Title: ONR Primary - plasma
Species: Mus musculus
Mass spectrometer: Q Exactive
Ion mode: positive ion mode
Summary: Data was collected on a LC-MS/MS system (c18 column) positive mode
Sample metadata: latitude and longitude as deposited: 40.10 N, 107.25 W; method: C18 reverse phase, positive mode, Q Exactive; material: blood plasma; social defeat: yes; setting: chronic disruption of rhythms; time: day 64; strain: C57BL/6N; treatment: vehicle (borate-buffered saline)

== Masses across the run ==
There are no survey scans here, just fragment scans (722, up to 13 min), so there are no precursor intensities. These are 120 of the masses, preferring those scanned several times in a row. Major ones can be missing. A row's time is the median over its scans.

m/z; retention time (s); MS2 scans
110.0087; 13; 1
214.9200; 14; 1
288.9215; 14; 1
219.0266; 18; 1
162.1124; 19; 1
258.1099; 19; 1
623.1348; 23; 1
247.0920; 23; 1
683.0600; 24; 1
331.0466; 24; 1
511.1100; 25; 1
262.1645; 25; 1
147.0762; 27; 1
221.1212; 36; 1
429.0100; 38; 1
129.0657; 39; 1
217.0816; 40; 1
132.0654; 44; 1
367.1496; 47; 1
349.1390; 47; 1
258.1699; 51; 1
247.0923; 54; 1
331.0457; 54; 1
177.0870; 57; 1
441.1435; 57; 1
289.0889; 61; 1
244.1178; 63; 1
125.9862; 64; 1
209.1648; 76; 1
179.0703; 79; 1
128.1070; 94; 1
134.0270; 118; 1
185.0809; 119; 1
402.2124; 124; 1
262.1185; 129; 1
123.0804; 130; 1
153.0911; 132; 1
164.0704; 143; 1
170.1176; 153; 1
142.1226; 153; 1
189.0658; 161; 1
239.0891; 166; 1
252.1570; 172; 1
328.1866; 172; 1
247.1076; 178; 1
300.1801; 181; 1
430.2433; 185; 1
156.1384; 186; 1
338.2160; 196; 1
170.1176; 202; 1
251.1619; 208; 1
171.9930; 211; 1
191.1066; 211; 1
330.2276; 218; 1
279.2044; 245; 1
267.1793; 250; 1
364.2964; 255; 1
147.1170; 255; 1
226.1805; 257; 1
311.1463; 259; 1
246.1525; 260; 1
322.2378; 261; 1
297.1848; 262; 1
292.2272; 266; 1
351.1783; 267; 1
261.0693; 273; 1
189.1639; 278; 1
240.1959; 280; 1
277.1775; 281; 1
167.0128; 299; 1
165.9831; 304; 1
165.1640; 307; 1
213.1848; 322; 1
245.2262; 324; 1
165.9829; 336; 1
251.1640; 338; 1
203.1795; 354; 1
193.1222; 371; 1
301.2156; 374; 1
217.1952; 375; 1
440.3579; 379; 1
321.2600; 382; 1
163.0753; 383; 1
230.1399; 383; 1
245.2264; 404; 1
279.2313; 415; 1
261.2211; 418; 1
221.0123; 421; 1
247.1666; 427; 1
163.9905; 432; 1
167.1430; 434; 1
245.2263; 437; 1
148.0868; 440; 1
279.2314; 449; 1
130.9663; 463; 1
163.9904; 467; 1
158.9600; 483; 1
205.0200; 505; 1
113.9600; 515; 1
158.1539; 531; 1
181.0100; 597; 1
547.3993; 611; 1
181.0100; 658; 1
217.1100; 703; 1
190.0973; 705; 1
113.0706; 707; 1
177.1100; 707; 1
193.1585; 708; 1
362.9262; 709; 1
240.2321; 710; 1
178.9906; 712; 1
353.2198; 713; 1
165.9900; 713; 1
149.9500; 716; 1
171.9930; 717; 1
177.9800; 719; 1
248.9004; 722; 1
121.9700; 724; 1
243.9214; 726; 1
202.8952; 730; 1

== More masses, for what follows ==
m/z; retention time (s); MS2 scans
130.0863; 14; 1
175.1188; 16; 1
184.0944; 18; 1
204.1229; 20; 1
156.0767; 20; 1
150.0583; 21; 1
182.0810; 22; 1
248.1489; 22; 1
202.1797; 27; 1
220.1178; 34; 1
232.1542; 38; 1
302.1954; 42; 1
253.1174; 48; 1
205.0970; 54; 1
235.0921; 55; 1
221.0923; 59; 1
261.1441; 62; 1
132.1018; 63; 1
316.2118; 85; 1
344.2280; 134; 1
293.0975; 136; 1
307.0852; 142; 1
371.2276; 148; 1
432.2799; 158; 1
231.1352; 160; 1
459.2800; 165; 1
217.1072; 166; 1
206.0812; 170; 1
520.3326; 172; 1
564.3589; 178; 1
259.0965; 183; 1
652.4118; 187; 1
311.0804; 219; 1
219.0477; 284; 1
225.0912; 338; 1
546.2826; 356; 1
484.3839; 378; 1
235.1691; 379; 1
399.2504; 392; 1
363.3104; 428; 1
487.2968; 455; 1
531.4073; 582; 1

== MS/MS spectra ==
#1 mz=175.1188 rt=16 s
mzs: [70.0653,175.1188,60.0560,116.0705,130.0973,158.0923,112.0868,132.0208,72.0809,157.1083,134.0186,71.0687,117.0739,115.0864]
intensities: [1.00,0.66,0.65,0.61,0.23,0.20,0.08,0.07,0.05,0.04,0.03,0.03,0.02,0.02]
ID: Neutral formula C6H14N4O2 ([M+H]+); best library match Arginine, SMILES NC(N)=NCCCC(N)C(=O)O. A positional isomer or stereoisomer could give the same spectrum. Class: Organic acids and derivatives / Carboxylic acids and derivatives.
Assigned peaks: 175.1188 C6H15N4O2+ precursor; 158.0923 C6H12N3O2+ (NH3 lost); 157.1083 C6H13N4O+ (H2O lost); 130.0973 C5H12N3O+ (CH3NO lost); 116.0705 C5H10NO2+ from *CCCC(N)C(=O)O; 115.0864 C5H11N2O+ (CH4N2O lost); 112.0868 C5H10N3+ (CH5NO2 lost); 72.0809 C4H10N+ (C2H5N3O2 lost); 70.0653 C4H8N+ (C2H7N3O2 lost)

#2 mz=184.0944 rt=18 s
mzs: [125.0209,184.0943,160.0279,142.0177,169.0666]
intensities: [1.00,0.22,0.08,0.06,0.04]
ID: Tentatively Carnitine, C[N+](C)(C)CC(O)CC(=O)O (C7H15NO3, [M+Na]+).
Assigned peaks: 184.0943 C7H15NNaO3+ precursor; 125.0209 C4H6NaO3+ (C3H9N lost)
Ranked candidates for C7H16NO3 [M+Na]+: 62% Carnitine, C[N+](C)(C)CC(O)CC(=O)O; 38% something else

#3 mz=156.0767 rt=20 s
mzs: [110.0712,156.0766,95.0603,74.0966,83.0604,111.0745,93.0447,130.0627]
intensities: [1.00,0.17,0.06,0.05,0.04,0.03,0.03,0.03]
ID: histidine, NC(Cc1c[nH]cn1)C(=O)O; C6H9N3O2, [M+H]+. No standard was run. Likely class: Carboxylic acids and derivatives.
Assigned peaks: 156.0766 C6H10N3O2+ precursor; 110.0712 C5H8N3+ histidine immonium; 95.0603 C5H7N2+ (CH3NO2 lost); 83.0604 C4H7N2+ from *Cc1c[nH]cn1
Ranked candidates for C6H9N3O2 [M+H]+: 91% histidine, NC(Cc1c[nH]cn1)C(=O)O; 9% something else

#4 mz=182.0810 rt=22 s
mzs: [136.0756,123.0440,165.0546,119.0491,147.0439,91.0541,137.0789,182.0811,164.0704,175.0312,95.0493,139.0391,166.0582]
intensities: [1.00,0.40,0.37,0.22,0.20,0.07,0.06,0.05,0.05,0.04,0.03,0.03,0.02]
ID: Neutral formula C9H11NO3 ([M+H]+); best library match Tyrosine, SMILES NC(Cc1ccc(O)cc1)C(=O)O. Belongs to Carboxylic acids and derivatives.
Assigned peaks: 182.0811 C9H12NO3+ precursor; 165.0546 C9H9O3+ (NH3 lost); 147.0439 C9H7O2+ (H2O + NH3 lost); 136.0756 C8H10NO+ (CH2O2 lost); 123.0440 C7H7O2+ (C2H5NO lost); 119.0491 C8H7O+ (CH5NO2 lost); 95.0493 C6H7O+ (C3H5NO2 lost); 91.0541 C7H7+ (C2H5NO3 lost)

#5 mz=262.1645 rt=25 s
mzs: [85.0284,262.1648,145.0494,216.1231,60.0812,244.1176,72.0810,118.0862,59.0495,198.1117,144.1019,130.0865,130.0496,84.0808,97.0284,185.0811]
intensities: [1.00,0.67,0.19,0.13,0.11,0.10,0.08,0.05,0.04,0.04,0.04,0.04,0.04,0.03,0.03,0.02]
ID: Lipid: CAR 5:0;O (C12H23NO5, [M+H]+).
Assigned peaks: 262.1648 C12H24NO5+ precursor; 216.1231 C10H18NO4+ (C2H6O lost); 145.0494 C6H9O4+ (C6H15NO lost); 118.0862 C5H12NO2+ (C7H12O3 lost); 85.0284 C4H5O2+ (C8H19NO3 lost); 72.0810 C4H10N+ (C8H14O5 lost); 60.0812 C3H10N+; 59.0495 C3H7O+

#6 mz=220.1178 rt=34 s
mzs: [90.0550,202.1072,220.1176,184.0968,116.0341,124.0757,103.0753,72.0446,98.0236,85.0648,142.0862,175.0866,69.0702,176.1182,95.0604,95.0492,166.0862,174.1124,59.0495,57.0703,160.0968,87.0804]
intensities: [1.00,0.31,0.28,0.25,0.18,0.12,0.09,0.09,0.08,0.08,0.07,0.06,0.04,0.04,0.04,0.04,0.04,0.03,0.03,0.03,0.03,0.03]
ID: C9H17NO5, seen as [M+H]+. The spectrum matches pantothenic acid, CC(C)(CO)C(O)C(=O)NCCC(=O)O (MSI level 2). Belongs to Organic oxygen compounds > Organooxygen compounds.
Assigned peaks: 220.1176 C9H18NO5+ precursor; 202.1072 C9H16NO4+ (H2O lost); 184.0968 C9H14NO3+ (2 H2O lost); 174.1124 C8H16NO3+ (CH2O2 lost); 166.0862 C9H12NO2+ (3 H2O lost); 160.0968 C7H14NO3+ from *CNC(=O)C(O)C(C)(C)CO; 142.0862 C7H12NO2+ (C2H6O3 lost); 124.0757 C7H10NO+; 116.0341 C4H6NO3+ from *C(=O)NCCC(=O)O; 103.0753 C5H11O2+ from *C(O)C(C)(C)CO; 98.0236 C4H4NO2+; 95.0492 C6H7O+; 90.0550 C3H8NO2+ (C6H10O3 lost); 87.0804 C5H11O+ (C4H7NO4 lost); 85.0648 C5H9O+ (C4H9NO4 lost); 72.0446 C3H6NO+ (C6H12O4 lost); 69.0702 C5H9+ (C4H9NO5 lost); 59.0495 C3H7O+ (C6H11NO4 lost); 57.0703 C4H9+ (C5H9NO5 lost)

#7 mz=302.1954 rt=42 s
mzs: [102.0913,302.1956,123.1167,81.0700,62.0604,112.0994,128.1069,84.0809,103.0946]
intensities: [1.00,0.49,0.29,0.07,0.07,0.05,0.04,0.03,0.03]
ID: Tentatively CC1(C)CC(OC(=O)CCC(=O)O)CC(C)(C)N1CCO (C15H27NO5, [M+H]+).
Assigned peaks: 302.1956 C15H28NO5+ precursor; 123.1167 C9H15+ (C6H13NO5 lost); 102.0913 C5H12NO+; 81.0700 C6H9+; 62.0604 C2H8NO+
Ranked candidates for C15H27NO5 [M+H]+: 66% CC1(C)CC(OC(=O)CCC(=O)O)CC(C)(C)N1CCO; 5% CC1(C)CC(O)CC(C)(C)N1CCOC(=O)CCC(=O)O; 4% CCON1C(C)(C)CC(OC(=O)CCC(=O)O)CC1(C)C; 3% CC(O)N1C(C)(C)CC(OC(=O)CCC(=O)O)CC1(C)C; 22% something else

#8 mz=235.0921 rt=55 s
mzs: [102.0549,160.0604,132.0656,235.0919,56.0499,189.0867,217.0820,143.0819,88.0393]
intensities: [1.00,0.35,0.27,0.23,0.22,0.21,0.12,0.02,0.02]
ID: Likely Ethylenediaminetriacetic acid, O=C(O)CNCCN(CC(=O)O)CC(=O)O (C8H14N2O6, [M+H]+). Likely class: Carboxylic acids and derivatives.
Assigned peaks: 235.0919 C8H15N2O6+ precursor; 217.0820 C8H13N2O5+ (H2O lost); 189.0867 C7H13N2O4+ (CH2O2 lost); 160.0604 C6H10NO4+ from *CCN(CC(=O)O)CC(=O)O; 132.0656 C5H10NO3+ (C3H5NO3 lost); 102.0549 C4H8NO2+ from *CCNCC(=O)O; 56.0499 C3H6N+ (C5H9NO6 lost)
Ranked candidates for C8H14N2O6 [M+H]+: 71% Ethylenediaminetriacetic acid, O=C(O)CNCCN(CC(=O)O)CC(=O)O; 29% something else

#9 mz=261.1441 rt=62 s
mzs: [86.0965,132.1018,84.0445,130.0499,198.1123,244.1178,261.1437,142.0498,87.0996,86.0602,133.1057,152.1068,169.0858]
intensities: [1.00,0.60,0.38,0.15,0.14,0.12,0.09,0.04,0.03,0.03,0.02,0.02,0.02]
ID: Putatively gamma-Glutamylleucine (C11H20N2O5, [M+H]+): CC(C)CC(N=C(O)CCC(N)C(=O)O)C(=O)O No standard was run, so an isomer is possible. Class: Carboxylic acids and derivatives.
Assigned peaks: 261.1437 C11H21N2O5+ precursor; 244.1178 C11H18NO5+ (NH3 lost); 198.1123 C10H16NO3+ (CH5NO2 lost); 169.0858 C9H13O3+ (C2H8N2O2 lost); 152.1068 C9H14NO+ (C2H7NO4 lost); 142.0498 C6H8NO3+ (C5H13NO2 lost); 132.1018 C6H14NO2+ (C5H7NO3 lost); 130.0499 C5H8NO3+ (C6H13NO2 lost); 86.0965 C5H12N+ (C6H9NO5 lost); 86.0602 C4H8NO+ (C7H13NO4 lost); 84.0445 C4H6NO+ (C7H15NO4 lost)

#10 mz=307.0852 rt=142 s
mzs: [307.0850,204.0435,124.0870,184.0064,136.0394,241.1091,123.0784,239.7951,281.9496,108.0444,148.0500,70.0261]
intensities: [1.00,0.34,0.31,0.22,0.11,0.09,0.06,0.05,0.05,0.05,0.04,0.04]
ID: Likely Cc1cc(C)nc(NS(=O)(=O)c2ccc(NC=O)cc2)n1 (C13H14N4O3S, [M+H]+). Likely class: Benzene and substituted derivatives.
Assigned peaks: 307.0850 C13H15N4O3S+ precursor; 241.1091 C13H13N4O+ (H2O2S lost); 204.0435 C6H10N3O3S+ (C7H5N lost); 184.0064 C7H6NO3S+ from *S(=O)(=O)c1ccc(NC=O)cc1; 148.0500 C7H6N3O+ (C6H9NO2S lost); 136.0394 C7H6NO2+ (C6H9N3OS lost); 124.0870 C6H10N3+ from *Nc1nc(C)cc(C)n1; 123.0784 C6H9N3+•; 108.0444 C6H6NO+ (C7H9N3O2S lost)
Ranked candidates for C13H14N4O3S [M+H]+: 71% Cc1cc(C)nc(NS(=O)(=O)c2ccc(NC=O)cc2)n1; 29% something else

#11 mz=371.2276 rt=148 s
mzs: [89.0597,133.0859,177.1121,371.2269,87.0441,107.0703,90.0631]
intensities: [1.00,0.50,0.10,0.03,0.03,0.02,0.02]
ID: Octaethylene glycol, OCCOCCOCCOCCOCCOCCOCCOCCO; C16H34O9, [M+H]+. No standard was run. Likely class: Organooxygen compounds.
Assigned peaks: 371.2269 C16H35O9+ precursor; 177.1121 C8H17O4+ from *CCOCCOCCOCCO; 133.0859 C6H13O3+ from *CCOCCOCCO; 89.0597 C4H9O2+ from *CCOCCO
Ranked candidates for C16H34O9 [M+H]+: 92% Octaethylene glycol, OCCOCCOCCOCCOCCOCCOCCOCCO; 8% something else

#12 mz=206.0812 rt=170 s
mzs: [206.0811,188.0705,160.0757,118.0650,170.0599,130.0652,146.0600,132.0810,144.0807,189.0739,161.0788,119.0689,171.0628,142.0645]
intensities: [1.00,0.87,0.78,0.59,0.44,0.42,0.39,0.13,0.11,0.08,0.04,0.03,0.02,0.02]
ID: Indolelactic acid, C11H11NO3, [M+H]+, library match (level 2). SMILES O=C(O)C(O)Cc1c[nH]c2ccccc12 Isomers are not excluded. (Indoles and derivatives).
Assigned peaks: 206.0811 C11H12NO3+ precursor; 188.0705 C11H10NO2+ (H2O lost); 170.0599 C11H8NO+ (2 H2O lost); 160.0757 C10H10NO+ (CH2O2 lost); 146.0600 C9H8NO+ (C2H4O2 lost); 144.0807 C10H10N+ (CH2O3 lost); 142.0645 C10H8N+ (CH2O2 + H2O lost); 132.0810 C9H10N+ from *Cc1c[nH]c2ccccc12; 130.0652 C9H8N+ indolylmethyl (quinolinium); 118.0650 C8H8N+ from *c1c[nH]c2ccccc12

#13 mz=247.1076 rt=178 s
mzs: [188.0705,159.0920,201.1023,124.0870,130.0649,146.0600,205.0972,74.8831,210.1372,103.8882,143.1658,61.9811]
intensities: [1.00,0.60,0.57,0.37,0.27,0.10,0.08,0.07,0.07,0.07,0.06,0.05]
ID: Level 3: C13H14N2O3 | [M+H]+ | N-Acetyltryptophan or isomer | CC(=O)NC(Cc1c[nH]c2ccccc12)C(=O)O. (Carboxylic acids and derivatives).
Assigned peaks: 205.0972 C11H13N2O2+ (C2H2O lost); 201.1023 C12H13N2O+ (CH2O2 lost); 188.0705 C11H10NO2+ (C2H5NO lost); 159.0920 C10H11N2+ (C3H4O3 lost); 146.0600 C9H8NO+ (C4H7NO2 lost); 130.0649 C9H8N+ (C4H7NO3 lost)

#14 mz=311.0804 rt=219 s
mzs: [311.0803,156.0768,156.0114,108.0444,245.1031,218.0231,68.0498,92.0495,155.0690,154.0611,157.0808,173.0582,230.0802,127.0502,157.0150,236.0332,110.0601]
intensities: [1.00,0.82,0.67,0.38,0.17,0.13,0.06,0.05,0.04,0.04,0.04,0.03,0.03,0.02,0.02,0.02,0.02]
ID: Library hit: Sulfadimethoxine; C12H14N4O4S; [M+H]+; c1(S(=O)(=O)Nc2cc(OC)nc(OC)n2)ccc(N)cc1. The isomer Sulfadoxine (COc1ncnc(NS(=O)(=O)c2ccc(N)cc2)c1OC) fits about as well. Compound class: Benzenoids / Benzene and substituted derivatives.
Assigned peaks: 311.0803 C12H15N4O4S+ precursor; 245.1031 C12H13N4O2+ (H2O2S lost); 218.0231 C6H8N3O4S+ (C6H7N lost); 156.0768 C6H10N3O2+ (C6H5NO2S lost); 156.0114 C6H6NO2S+ (C6H9N3O2 lost); 154.0611 C6H8N3O2+ (C6H7NO2S lost); 127.0502 C5H7N2O2+ (C7H8N2O2S lost); 110.0601 C6H8NO+; 108.0444 C6H6NO+; 92.0495 C6H6N+

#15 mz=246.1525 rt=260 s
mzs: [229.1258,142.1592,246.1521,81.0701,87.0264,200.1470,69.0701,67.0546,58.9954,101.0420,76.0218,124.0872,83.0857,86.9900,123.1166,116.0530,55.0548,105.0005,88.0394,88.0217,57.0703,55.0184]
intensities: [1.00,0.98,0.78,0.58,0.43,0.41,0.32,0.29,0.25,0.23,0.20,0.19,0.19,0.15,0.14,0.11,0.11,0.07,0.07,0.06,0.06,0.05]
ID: Likely 2-octyl-1,3-thiazolidine-4-carboxylic acid, CCCCCCCCC1NC(C(=O)O)CS1 (C12H23NO2S, [M+H]+). Likely class: Carboxylic acids and derivatives.
Assigned peaks: 246.1521 C12H24NO2S+ precursor; 229.1258 C12H21O2S+ (NH3 lost); 200.1470 C11H22NS+ (CH2O2 lost); 142.1592 C9H20N+ (C3H4O2S lost); 123.1166 C9H15+ (C3H9NO2S lost); 116.0530 C5H10NS+ (C7H14O2 lost); 105.0005 C3H5O2S+ (C9H19N lost); 101.0420 C5H9S+ (C7H15NO2 lost); 88.0394 C3H6NO2+ (C9H18S lost); 88.0217 C3H6NS+ (C9H18O2 lost); 87.0264 C4H7S+ (C8H17NO2 lost); 86.9900 C3H3OS+ (C9H21NO lost); 83.0857 C6H11+ (C6H13NO2S lost); 81.0701 C6H9+ (C6H15NO2S lost); 76.0218 C2H6NS+ (C10H18O2 lost); 69.0701 C5H9+ (C7H15NO2S lost); 67.0546 C5H7+ (C7H17NO2S lost); 58.9954 C2H3S+ (C10H21NO2 lost); 57.0703 C4H9+ from *CCCC; 55.0548 C4H7+ (C8H17NO2S lost); 55.0184 C3H3O+ (C9H21NOS lost)
Ranked candidates for C12H23NO2S [M+H]+: 70% 2-octyl-1,3-thiazolidine-4-carboxylic acid, CCCCCCCCC1NC(C(=O)O)CS1; 30% something else

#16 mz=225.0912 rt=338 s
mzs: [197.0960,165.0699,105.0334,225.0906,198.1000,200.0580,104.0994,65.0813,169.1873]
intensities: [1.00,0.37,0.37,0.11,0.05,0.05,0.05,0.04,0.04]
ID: Tentatively methyl 2-hydroxy-2,2-diphenylacetate, COC(=O)C(O)(c1ccccc1)c1ccccc1 (C15H14O3, [M+H-H2O]+).
Assigned peaks: 225.0906 C15H13O2+ precursor; 197.0960 C14H13O+ (CO lost); 165.0699 C13H9+ (C2H4O2 lost); 105.0334 C7H5O+ (C8H8O lost)
Ranked candidates for C15H14O3 [M+H-H2O]+: 68% methyl 2-hydroxy-2,2-diphenylacetate, COC(=O)C(O)(c1ccccc1)c1ccccc1; 32% something else

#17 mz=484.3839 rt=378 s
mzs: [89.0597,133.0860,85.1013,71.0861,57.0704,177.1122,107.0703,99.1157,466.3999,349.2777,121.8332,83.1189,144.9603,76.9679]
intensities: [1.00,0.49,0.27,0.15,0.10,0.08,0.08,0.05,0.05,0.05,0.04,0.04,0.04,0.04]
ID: Tentatively CCCCCCCCCCOCCOCCOCCOCCOCCOCCOCCO or a related isomer (C24H50O8, [M+NH4]+). Likely class: Organooxygen compounds.
Assigned peaks: 177.1122 C8H17O4+; 133.0860 C6H13O3+; 107.0703 C4H11O3+; 89.0597 C4H9O2+; 85.1013 C6H13+; 71.0861 C5H11+; 57.0704 C4H9+

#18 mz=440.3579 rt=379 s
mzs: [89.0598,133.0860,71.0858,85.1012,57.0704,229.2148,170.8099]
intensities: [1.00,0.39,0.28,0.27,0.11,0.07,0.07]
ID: Tentatively CCCCCCCCCCOCCOCCOCCOCCOCCOCCO or a related isomer (C22H46O7, [M+NH4]+). Likely class: Organooxygen compounds.
Assigned peaks: 133.0860 C6H13O3+; 89.0598 C4H9O2+; 85.1012 C6H13+; 71.0858 C5H11+; 57.0704 C4H9+

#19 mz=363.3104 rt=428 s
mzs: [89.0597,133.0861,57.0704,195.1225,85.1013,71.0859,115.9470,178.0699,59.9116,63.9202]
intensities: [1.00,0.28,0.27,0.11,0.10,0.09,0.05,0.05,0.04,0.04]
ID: Tentative: 3,6,9,12-Tetraoxatetracosan-1-ol (C20H42O5, [M+H]+), CCCCCCCCCCCCOCCOCCOCCOCCO, or a close isomer. Branching and double-bond position are not determined by this spectrum.
Assigned peaks: 195.1225 C8H19O5+ (C12H24 lost); 85.1013 C6H13+; 71.0859 C5H11+; 57.0704 C4H9+

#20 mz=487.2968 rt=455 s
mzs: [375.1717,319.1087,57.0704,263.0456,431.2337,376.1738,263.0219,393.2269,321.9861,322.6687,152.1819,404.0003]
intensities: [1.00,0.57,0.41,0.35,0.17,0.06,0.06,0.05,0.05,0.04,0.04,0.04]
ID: Tentatively CC(C)(C)c1cc2c(c(C(C)(C)C)c1)OP(=O)(O)Oc1c(cc(C(C)(C)C)cc1C(C)(C)C)C2 (C29H43O4P, [M+H]+). Likely class: Organic phosphoric acids and derivatives.
Assigned peaks: 431.2337 C25H36O4P+ (C4H8 lost); 375.1717 C21H28O4P+ (C8H16 lost); 319.1087 C17H20O4P+ (C12H24 lost); 263.0456 C13H12O4P+; 57.0704 C4H9+
Ranked candidates for C29H43O4P [M+H]+: 52% CC(C)(C)c1cc2c(c(C(C)(C)C)c1)OP(=O)(O)Oc1c(cc(C(C)(C)C)cc1C(C)(C)C)C2; 4% CC(C)(C)c1ccc2c(C(C)(C)C)c1Cc1c(C(C)(C)C)ccc(c1C(C)(C)C)OP(=O)(O)O2; 4% COP1(=O)Oc2c(cc(C(C)(C)C)cc2C(C)(C)C)-c2cc(C(C)(C)C)cc(C(C)(C)C)c2O1; 4% CC(C)(C)c1cc2c(c(C(C)(C)C)c1)Cc1c(cc(C(C)(C)C)cc1C(C)(C)C)OP(=O)(O)O2; 36% something else

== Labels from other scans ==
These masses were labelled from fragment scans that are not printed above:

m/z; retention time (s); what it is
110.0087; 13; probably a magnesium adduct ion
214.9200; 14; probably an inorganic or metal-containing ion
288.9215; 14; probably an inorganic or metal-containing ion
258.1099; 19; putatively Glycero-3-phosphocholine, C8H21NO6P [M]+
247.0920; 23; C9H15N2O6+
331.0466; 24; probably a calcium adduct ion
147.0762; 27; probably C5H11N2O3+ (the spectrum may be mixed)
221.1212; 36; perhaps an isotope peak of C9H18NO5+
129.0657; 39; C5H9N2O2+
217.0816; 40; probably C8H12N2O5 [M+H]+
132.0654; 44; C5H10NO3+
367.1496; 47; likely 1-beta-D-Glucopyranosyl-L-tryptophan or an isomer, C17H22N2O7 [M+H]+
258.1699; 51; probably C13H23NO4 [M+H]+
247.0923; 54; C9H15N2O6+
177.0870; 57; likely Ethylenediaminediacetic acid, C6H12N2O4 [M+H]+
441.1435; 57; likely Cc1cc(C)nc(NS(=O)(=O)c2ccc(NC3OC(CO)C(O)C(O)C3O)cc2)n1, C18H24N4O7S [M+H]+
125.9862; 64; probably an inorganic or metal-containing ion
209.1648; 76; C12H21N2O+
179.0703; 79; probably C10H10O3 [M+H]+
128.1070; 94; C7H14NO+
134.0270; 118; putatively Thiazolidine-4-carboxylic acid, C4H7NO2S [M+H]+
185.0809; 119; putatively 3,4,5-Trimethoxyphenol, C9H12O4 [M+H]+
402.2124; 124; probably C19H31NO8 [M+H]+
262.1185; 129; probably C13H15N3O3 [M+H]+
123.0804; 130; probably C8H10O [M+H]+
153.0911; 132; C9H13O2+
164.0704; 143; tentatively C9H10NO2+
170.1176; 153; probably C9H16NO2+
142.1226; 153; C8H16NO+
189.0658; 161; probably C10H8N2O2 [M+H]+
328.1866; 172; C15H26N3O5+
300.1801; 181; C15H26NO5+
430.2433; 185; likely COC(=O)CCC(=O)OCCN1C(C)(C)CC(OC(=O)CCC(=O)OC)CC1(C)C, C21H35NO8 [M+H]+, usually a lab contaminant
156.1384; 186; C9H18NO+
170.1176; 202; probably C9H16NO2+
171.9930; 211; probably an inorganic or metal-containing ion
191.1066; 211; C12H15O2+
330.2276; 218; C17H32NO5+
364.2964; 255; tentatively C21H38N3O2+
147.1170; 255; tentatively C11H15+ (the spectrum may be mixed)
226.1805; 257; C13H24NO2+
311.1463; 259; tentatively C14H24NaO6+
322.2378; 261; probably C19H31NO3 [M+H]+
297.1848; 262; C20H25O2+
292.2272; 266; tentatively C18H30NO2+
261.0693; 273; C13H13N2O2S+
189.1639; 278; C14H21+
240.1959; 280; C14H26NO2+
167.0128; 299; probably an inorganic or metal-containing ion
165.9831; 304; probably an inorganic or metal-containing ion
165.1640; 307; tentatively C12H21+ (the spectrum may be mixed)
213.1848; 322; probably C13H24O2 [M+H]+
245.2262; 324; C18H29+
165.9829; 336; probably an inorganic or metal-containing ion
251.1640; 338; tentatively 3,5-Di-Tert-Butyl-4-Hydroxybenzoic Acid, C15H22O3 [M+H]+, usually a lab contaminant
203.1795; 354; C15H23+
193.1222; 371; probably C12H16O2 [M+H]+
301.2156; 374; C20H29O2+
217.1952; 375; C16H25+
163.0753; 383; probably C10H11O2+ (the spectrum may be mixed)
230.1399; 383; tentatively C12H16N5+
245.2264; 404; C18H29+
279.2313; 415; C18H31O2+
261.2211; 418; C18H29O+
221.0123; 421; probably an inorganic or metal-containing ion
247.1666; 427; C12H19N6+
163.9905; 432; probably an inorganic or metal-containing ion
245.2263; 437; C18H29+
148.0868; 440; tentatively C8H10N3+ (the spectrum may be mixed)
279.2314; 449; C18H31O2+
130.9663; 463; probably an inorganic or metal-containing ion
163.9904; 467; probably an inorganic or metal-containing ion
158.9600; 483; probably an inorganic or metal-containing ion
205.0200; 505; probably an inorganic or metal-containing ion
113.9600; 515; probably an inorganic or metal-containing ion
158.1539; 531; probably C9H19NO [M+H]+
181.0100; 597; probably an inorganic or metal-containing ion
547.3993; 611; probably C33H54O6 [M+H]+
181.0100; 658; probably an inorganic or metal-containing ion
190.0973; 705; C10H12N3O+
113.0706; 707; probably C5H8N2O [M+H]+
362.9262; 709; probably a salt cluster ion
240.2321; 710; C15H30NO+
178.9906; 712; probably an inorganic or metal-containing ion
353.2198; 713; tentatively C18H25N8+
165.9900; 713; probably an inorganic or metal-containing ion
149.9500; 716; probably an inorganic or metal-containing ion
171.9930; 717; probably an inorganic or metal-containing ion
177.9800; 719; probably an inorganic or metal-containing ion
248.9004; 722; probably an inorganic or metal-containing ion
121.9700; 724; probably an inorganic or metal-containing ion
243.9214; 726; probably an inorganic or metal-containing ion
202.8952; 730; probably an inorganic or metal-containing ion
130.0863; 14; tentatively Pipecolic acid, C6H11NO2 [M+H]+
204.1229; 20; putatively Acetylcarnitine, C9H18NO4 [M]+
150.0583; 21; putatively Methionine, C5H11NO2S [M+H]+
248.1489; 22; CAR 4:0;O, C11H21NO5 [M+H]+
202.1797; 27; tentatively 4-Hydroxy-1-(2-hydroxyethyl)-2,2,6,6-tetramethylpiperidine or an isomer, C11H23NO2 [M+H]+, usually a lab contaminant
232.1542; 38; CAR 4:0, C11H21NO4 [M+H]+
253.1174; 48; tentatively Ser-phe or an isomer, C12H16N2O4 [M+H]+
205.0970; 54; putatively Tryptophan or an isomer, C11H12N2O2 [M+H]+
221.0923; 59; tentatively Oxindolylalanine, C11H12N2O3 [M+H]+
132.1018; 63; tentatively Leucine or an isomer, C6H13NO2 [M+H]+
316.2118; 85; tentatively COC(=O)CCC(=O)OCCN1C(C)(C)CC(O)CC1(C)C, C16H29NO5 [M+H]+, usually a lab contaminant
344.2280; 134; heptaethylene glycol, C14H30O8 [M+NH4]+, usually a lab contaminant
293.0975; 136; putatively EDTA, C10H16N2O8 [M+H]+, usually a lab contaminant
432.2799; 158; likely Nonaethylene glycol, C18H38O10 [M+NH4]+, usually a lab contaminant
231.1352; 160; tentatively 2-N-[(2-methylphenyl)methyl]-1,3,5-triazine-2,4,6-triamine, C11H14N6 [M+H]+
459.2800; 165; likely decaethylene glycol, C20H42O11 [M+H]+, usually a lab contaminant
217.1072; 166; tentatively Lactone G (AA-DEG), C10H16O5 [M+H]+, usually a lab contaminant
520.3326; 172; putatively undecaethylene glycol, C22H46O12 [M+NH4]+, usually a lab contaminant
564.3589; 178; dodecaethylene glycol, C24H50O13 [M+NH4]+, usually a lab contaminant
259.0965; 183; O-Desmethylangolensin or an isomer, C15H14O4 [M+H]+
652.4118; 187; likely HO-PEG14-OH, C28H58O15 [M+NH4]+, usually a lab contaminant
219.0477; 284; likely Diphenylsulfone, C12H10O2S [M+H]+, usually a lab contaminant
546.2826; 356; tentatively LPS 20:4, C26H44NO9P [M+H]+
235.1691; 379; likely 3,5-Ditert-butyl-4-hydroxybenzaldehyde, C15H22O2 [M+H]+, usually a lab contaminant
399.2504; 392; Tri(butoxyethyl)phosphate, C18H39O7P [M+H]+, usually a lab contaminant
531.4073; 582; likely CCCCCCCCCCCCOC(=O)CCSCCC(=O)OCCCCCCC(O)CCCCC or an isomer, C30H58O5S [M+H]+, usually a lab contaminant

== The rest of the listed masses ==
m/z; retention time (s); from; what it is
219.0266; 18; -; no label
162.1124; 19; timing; probably [M+H]+ of the molecule that gives 184.0944 (tentatively Carnitine)
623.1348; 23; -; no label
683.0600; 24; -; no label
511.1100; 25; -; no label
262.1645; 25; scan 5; CAR 5:0;O, C12H23NO5 [M+H]+
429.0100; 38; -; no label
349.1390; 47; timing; probably [M+H-H2O]+ of the molecule that gives 367.1496 (likely 1-beta-D-Glucopyranosyl-L-tryptophan or an isomer)
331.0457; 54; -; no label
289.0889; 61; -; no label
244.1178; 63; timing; probably [M+H-NH3]+ of the molecule that gives 261.1441 (putatively gamma-Glutamylleucine or an isomer)
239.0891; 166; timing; probably [M+Na]+ of the molecule that gives 217.1072 (tentatively Lactone G (AA-DEG)), usually a lab contaminant
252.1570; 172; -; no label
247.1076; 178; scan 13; tentatively N-Acetyltryptophan or an isomer, C13H14N2O3 [M+H]+
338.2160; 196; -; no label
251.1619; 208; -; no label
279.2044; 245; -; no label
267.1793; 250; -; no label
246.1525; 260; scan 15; likely 2-octyl-1,3-thiazolidine-4-carboxylic acid, C12H23NO2S [M+H]+
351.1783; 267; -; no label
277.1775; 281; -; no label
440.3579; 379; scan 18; tentatively CCCCCCCCCCOCCOCCOCCOCCOCCOCCO or an isomer, C22H46O7 [M+NH4]+, usually a lab contaminant
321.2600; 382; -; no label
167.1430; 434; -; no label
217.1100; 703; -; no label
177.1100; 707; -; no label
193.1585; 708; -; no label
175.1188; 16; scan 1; putatively Arginine, C6H14N4O2 [M+H]+
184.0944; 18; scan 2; tentatively Carnitine, C7H15NO3 [M+Na]+
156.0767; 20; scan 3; histidine, C6H9N3O2 [M+H]+
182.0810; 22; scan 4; putatively Tyrosine, C9H11NO3 [M+H]+
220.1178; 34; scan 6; putatively pantothenic acid, C9H17NO5 [M+H]+
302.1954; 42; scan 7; tentatively CC1(C)CC(OC(=O)CCC(=O)O)CC(C)(C)N1CCO, C15H27NO5 [M+H]+, usually a lab contaminant
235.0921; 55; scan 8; likely Ethylenediaminetriacetic acid, C8H14N2O6 [M+H]+
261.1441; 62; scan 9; putatively gamma-Glutamylleucine or an isomer, C11H20N2O5 [M+H]+
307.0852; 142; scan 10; likely Cc1cc(C)nc(NS(=O)(=O)c2ccc(NC=O)cc2)n1, C13H14N4O3S [M+H]+
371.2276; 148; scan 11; Octaethylene glycol, C16H34O9 [M+H]+, usually a lab contaminant
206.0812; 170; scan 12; putatively Indolelactic acid, C11H11NO3 [M+H]+
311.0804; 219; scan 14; putatively Sulfadimethoxine or an isomer, C12H14N4O4S [M+H]+, often an added standard
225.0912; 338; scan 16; tentatively methyl 2-hydroxy-2,2-diphenylacetate, C15H14O3 [M+H-H2O]+
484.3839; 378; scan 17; tentatively CCCCCCCCCCOCCOCCOCCOCCOCCOCCOCCO or an isomer, C24H50O8 [M+NH4]+, usually a lab contaminant
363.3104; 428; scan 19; tentatively 3,6,9,12-Tetraoxatetracosan-1-ol or an isomer, C20H42O5 [M+H]+, usually a lab contaminant
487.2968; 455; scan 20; tentatively CC(C)(C)c1cc2c(c(C(C)(C)C)c1)OP(=O)(O)Oc1c(cc(C(C)(C)C)cc1C(C)(C)C)C2, C29H43O4P [M+H]+, usually a lab contaminant

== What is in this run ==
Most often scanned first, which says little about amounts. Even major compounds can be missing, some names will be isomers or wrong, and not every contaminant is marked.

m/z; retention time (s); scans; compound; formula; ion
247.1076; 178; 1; tentatively N-Acetyltryptophan or an isomer; C13H14N2O3; [M+H]+
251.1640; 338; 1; tentatively 3,5-Di-Tert-Butyl-4-Hydroxybenzoic Acid, usually a lab contaminant; C15H22O3; [M+H]+
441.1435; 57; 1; likely Cc1cc(C)nc(NS(=O)(=O)c2ccc(NC3OC(CO)C(O)C(O)C3O)cc2)n1; C18H24N4O7S; [M+H]+
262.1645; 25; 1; CAR 5:0;O; C12H23NO5; [M+H]+
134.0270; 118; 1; putatively Thiazolidine-4-carboxylic acid; C4H7NO2S; [M+H]+
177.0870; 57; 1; likely Ethylenediaminediacetic acid; C6H12N2O4; [M+H]+
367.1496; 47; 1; likely 1-beta-D-Glucopyranosyl-L-tryptophan or an isomer; C17H22N2O7; [M+H]+
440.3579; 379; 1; tentatively CCCCCCCCCCOCCOCCOCCOCCOCCOCCO or an isomer, usually a lab contaminant; C22H46O7; [M+NH4]+
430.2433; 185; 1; likely COC(=O)CCC(=O)OCCN1C(C)(C)CC(OC(=O)CCC(=O)OC)CC1(C)C, usually a lab contaminant; C21H35NO8; [M+H]+
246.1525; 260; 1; likely 2-octyl-1,3-thiazolidine-4-carboxylic acid; C12H23NO2S; [M+H]+
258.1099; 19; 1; putatively Glycero-3-phosphocholine; C8H21NO6P; [M]+
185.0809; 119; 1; putatively 3,4,5-Trimethoxyphenol; C9H12O4; [M+H]+
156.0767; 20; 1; histidine; C6H9N3O2; [M+H]+
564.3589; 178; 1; dodecaethylene glycol, usually a lab contaminant; C24H50O13; [M+NH4]+
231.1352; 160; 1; tentatively 2-N-[(2-methylphenyl)methyl]-1,3,5-triazine-2,4,6-triamine; C11H14N6; [M+H]+
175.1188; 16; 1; putatively Arginine; C6H14N4O2; [M+H]+
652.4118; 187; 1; likely HO-PEG14-OH, usually a lab contaminant; C28H58O15; [M+NH4]+
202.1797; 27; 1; tentatively 4-Hydroxy-1-(2-hydroxyethyl)-2,2,6,6-tetramethylpiperidine or an isomer, usually a lab contaminant; C11H23NO2; [M+H]+
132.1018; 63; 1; tentatively Leucine or an isomer; C6H13NO2; [M+H]+
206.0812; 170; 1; putatively Indolelactic acid; C11H11NO3; [M+H]+
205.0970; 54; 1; putatively Tryptophan or an isomer; C11H12N2O2; [M+H]+
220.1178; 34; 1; putatively pantothenic acid; C9H17NO5; [M+H]+
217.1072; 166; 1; tentatively Lactone G (AA-DEG), usually a lab contaminant; C10H16O5; [M+H]+
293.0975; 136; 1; putatively EDTA, usually a lab contaminant; C10H16N2O8; [M+H]+
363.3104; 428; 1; tentatively 3,6,9,12-Tetraoxatetracosan-1-ol or an isomer, usually a lab contaminant; C20H42O5; [M+H]+
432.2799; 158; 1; likely Nonaethylene glycol, usually a lab contaminant; C18H38O10; [M+NH4]+
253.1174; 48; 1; tentatively Ser-phe or an isomer; C12H16N2O4; [M+H]+
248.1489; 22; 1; CAR 4:0;O; C11H21NO5; [M+H]+
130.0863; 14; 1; tentatively Pipecolic acid; C6H11NO2; [M+H]+
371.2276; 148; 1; Octaethylene glycol, usually a lab contaminant; C16H34O9; [M+H]+
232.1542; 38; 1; CAR 4:0; C11H21NO4; [M+H]+
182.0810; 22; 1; putatively Tyrosine; C9H11NO3; [M+H]+
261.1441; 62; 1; putatively gamma-Glutamylleucine or an isomer; C11H20N2O5; [M+H]+
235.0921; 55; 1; likely Ethylenediaminetriacetic acid; C8H14N2O6; [M+H]+
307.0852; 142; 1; likely Cc1cc(C)nc(NS(=O)(=O)c2ccc(NC=O)cc2)n1; C13H14N4O3S; [M+H]+
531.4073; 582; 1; likely CCCCCCCCCCCCOC(=O)CCSCCC(=O)OCCCCCCC(O)CCCCC or an isomer, usually a lab contaminant; C30H58O5S; [M+H]+
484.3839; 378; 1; tentatively CCCCCCCCCCOCCOCCOCCOCCOCCOCCOCCO or an isomer, usually a lab contaminant; C24H50O8; [M+NH4]+
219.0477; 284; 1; likely Diphenylsulfone, usually a lab contaminant; C12H10O2S; [M+H]+
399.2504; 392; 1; Tri(butoxyethyl)phosphate, usually a lab contaminant; C18H39O7P; [M+H]+
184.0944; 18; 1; tentatively Carnitine; C7H15NO3; [M+Na]+
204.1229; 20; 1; putatively Acetylcarnitine; C9H18NO4; [M]+
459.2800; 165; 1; likely decaethylene glycol, usually a lab contaminant; C20H42O11; [M+H]+
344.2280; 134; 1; heptaethylene glycol, usually a lab contaminant; C14H30O8; [M+NH4]+
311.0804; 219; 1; putatively Sulfadimethoxine or an isomer, often an added standard; C12H14N4O4S; [M+H]+
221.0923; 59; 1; tentatively Oxindolylalanine; C11H12N2O3; [M+H]+
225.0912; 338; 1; tentatively methyl 2-hydroxy-2,2-diphenylacetate; C15H14O3; [M+H-H2O]+
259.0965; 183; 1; O-Desmethylangolensin or an isomer; C15H14O4; [M+H]+
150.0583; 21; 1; putatively Methionine; C5H11NO2S; [M+H]+
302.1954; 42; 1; tentatively CC1(C)CC(OC(=O)CCC(=O)O)CC(C)(C)N1CCO, usually a lab contaminant; C15H27NO5; [M+H]+
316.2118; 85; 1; tentatively COC(=O)CCC(=O)OCCN1C(C)(C)CC(O)CC1(C)C, usually a lab contaminant; C16H29NO5; [M+H]+
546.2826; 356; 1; tentatively LPS 20:4; C26H44NO9P; [M+H]+
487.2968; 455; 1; tentatively CC(C)(C)c1cc2c(c(C(C)(C)C)c1)OP(=O)(O)Oc1c(cc(C(C)(C)C)cc1C(C)(C)C)C2, usually a lab contaminant; C29H43O4P; [M+H]+
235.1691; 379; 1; likely 3,5-Ditert-butyl-4-hydroxybenzaldehyde, usually a lab contaminant; C15H22O2; [M+H]+
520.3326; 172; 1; putatively undecaethylene glycol, usually a lab contaminant; C22H46O12; [M+NH4]+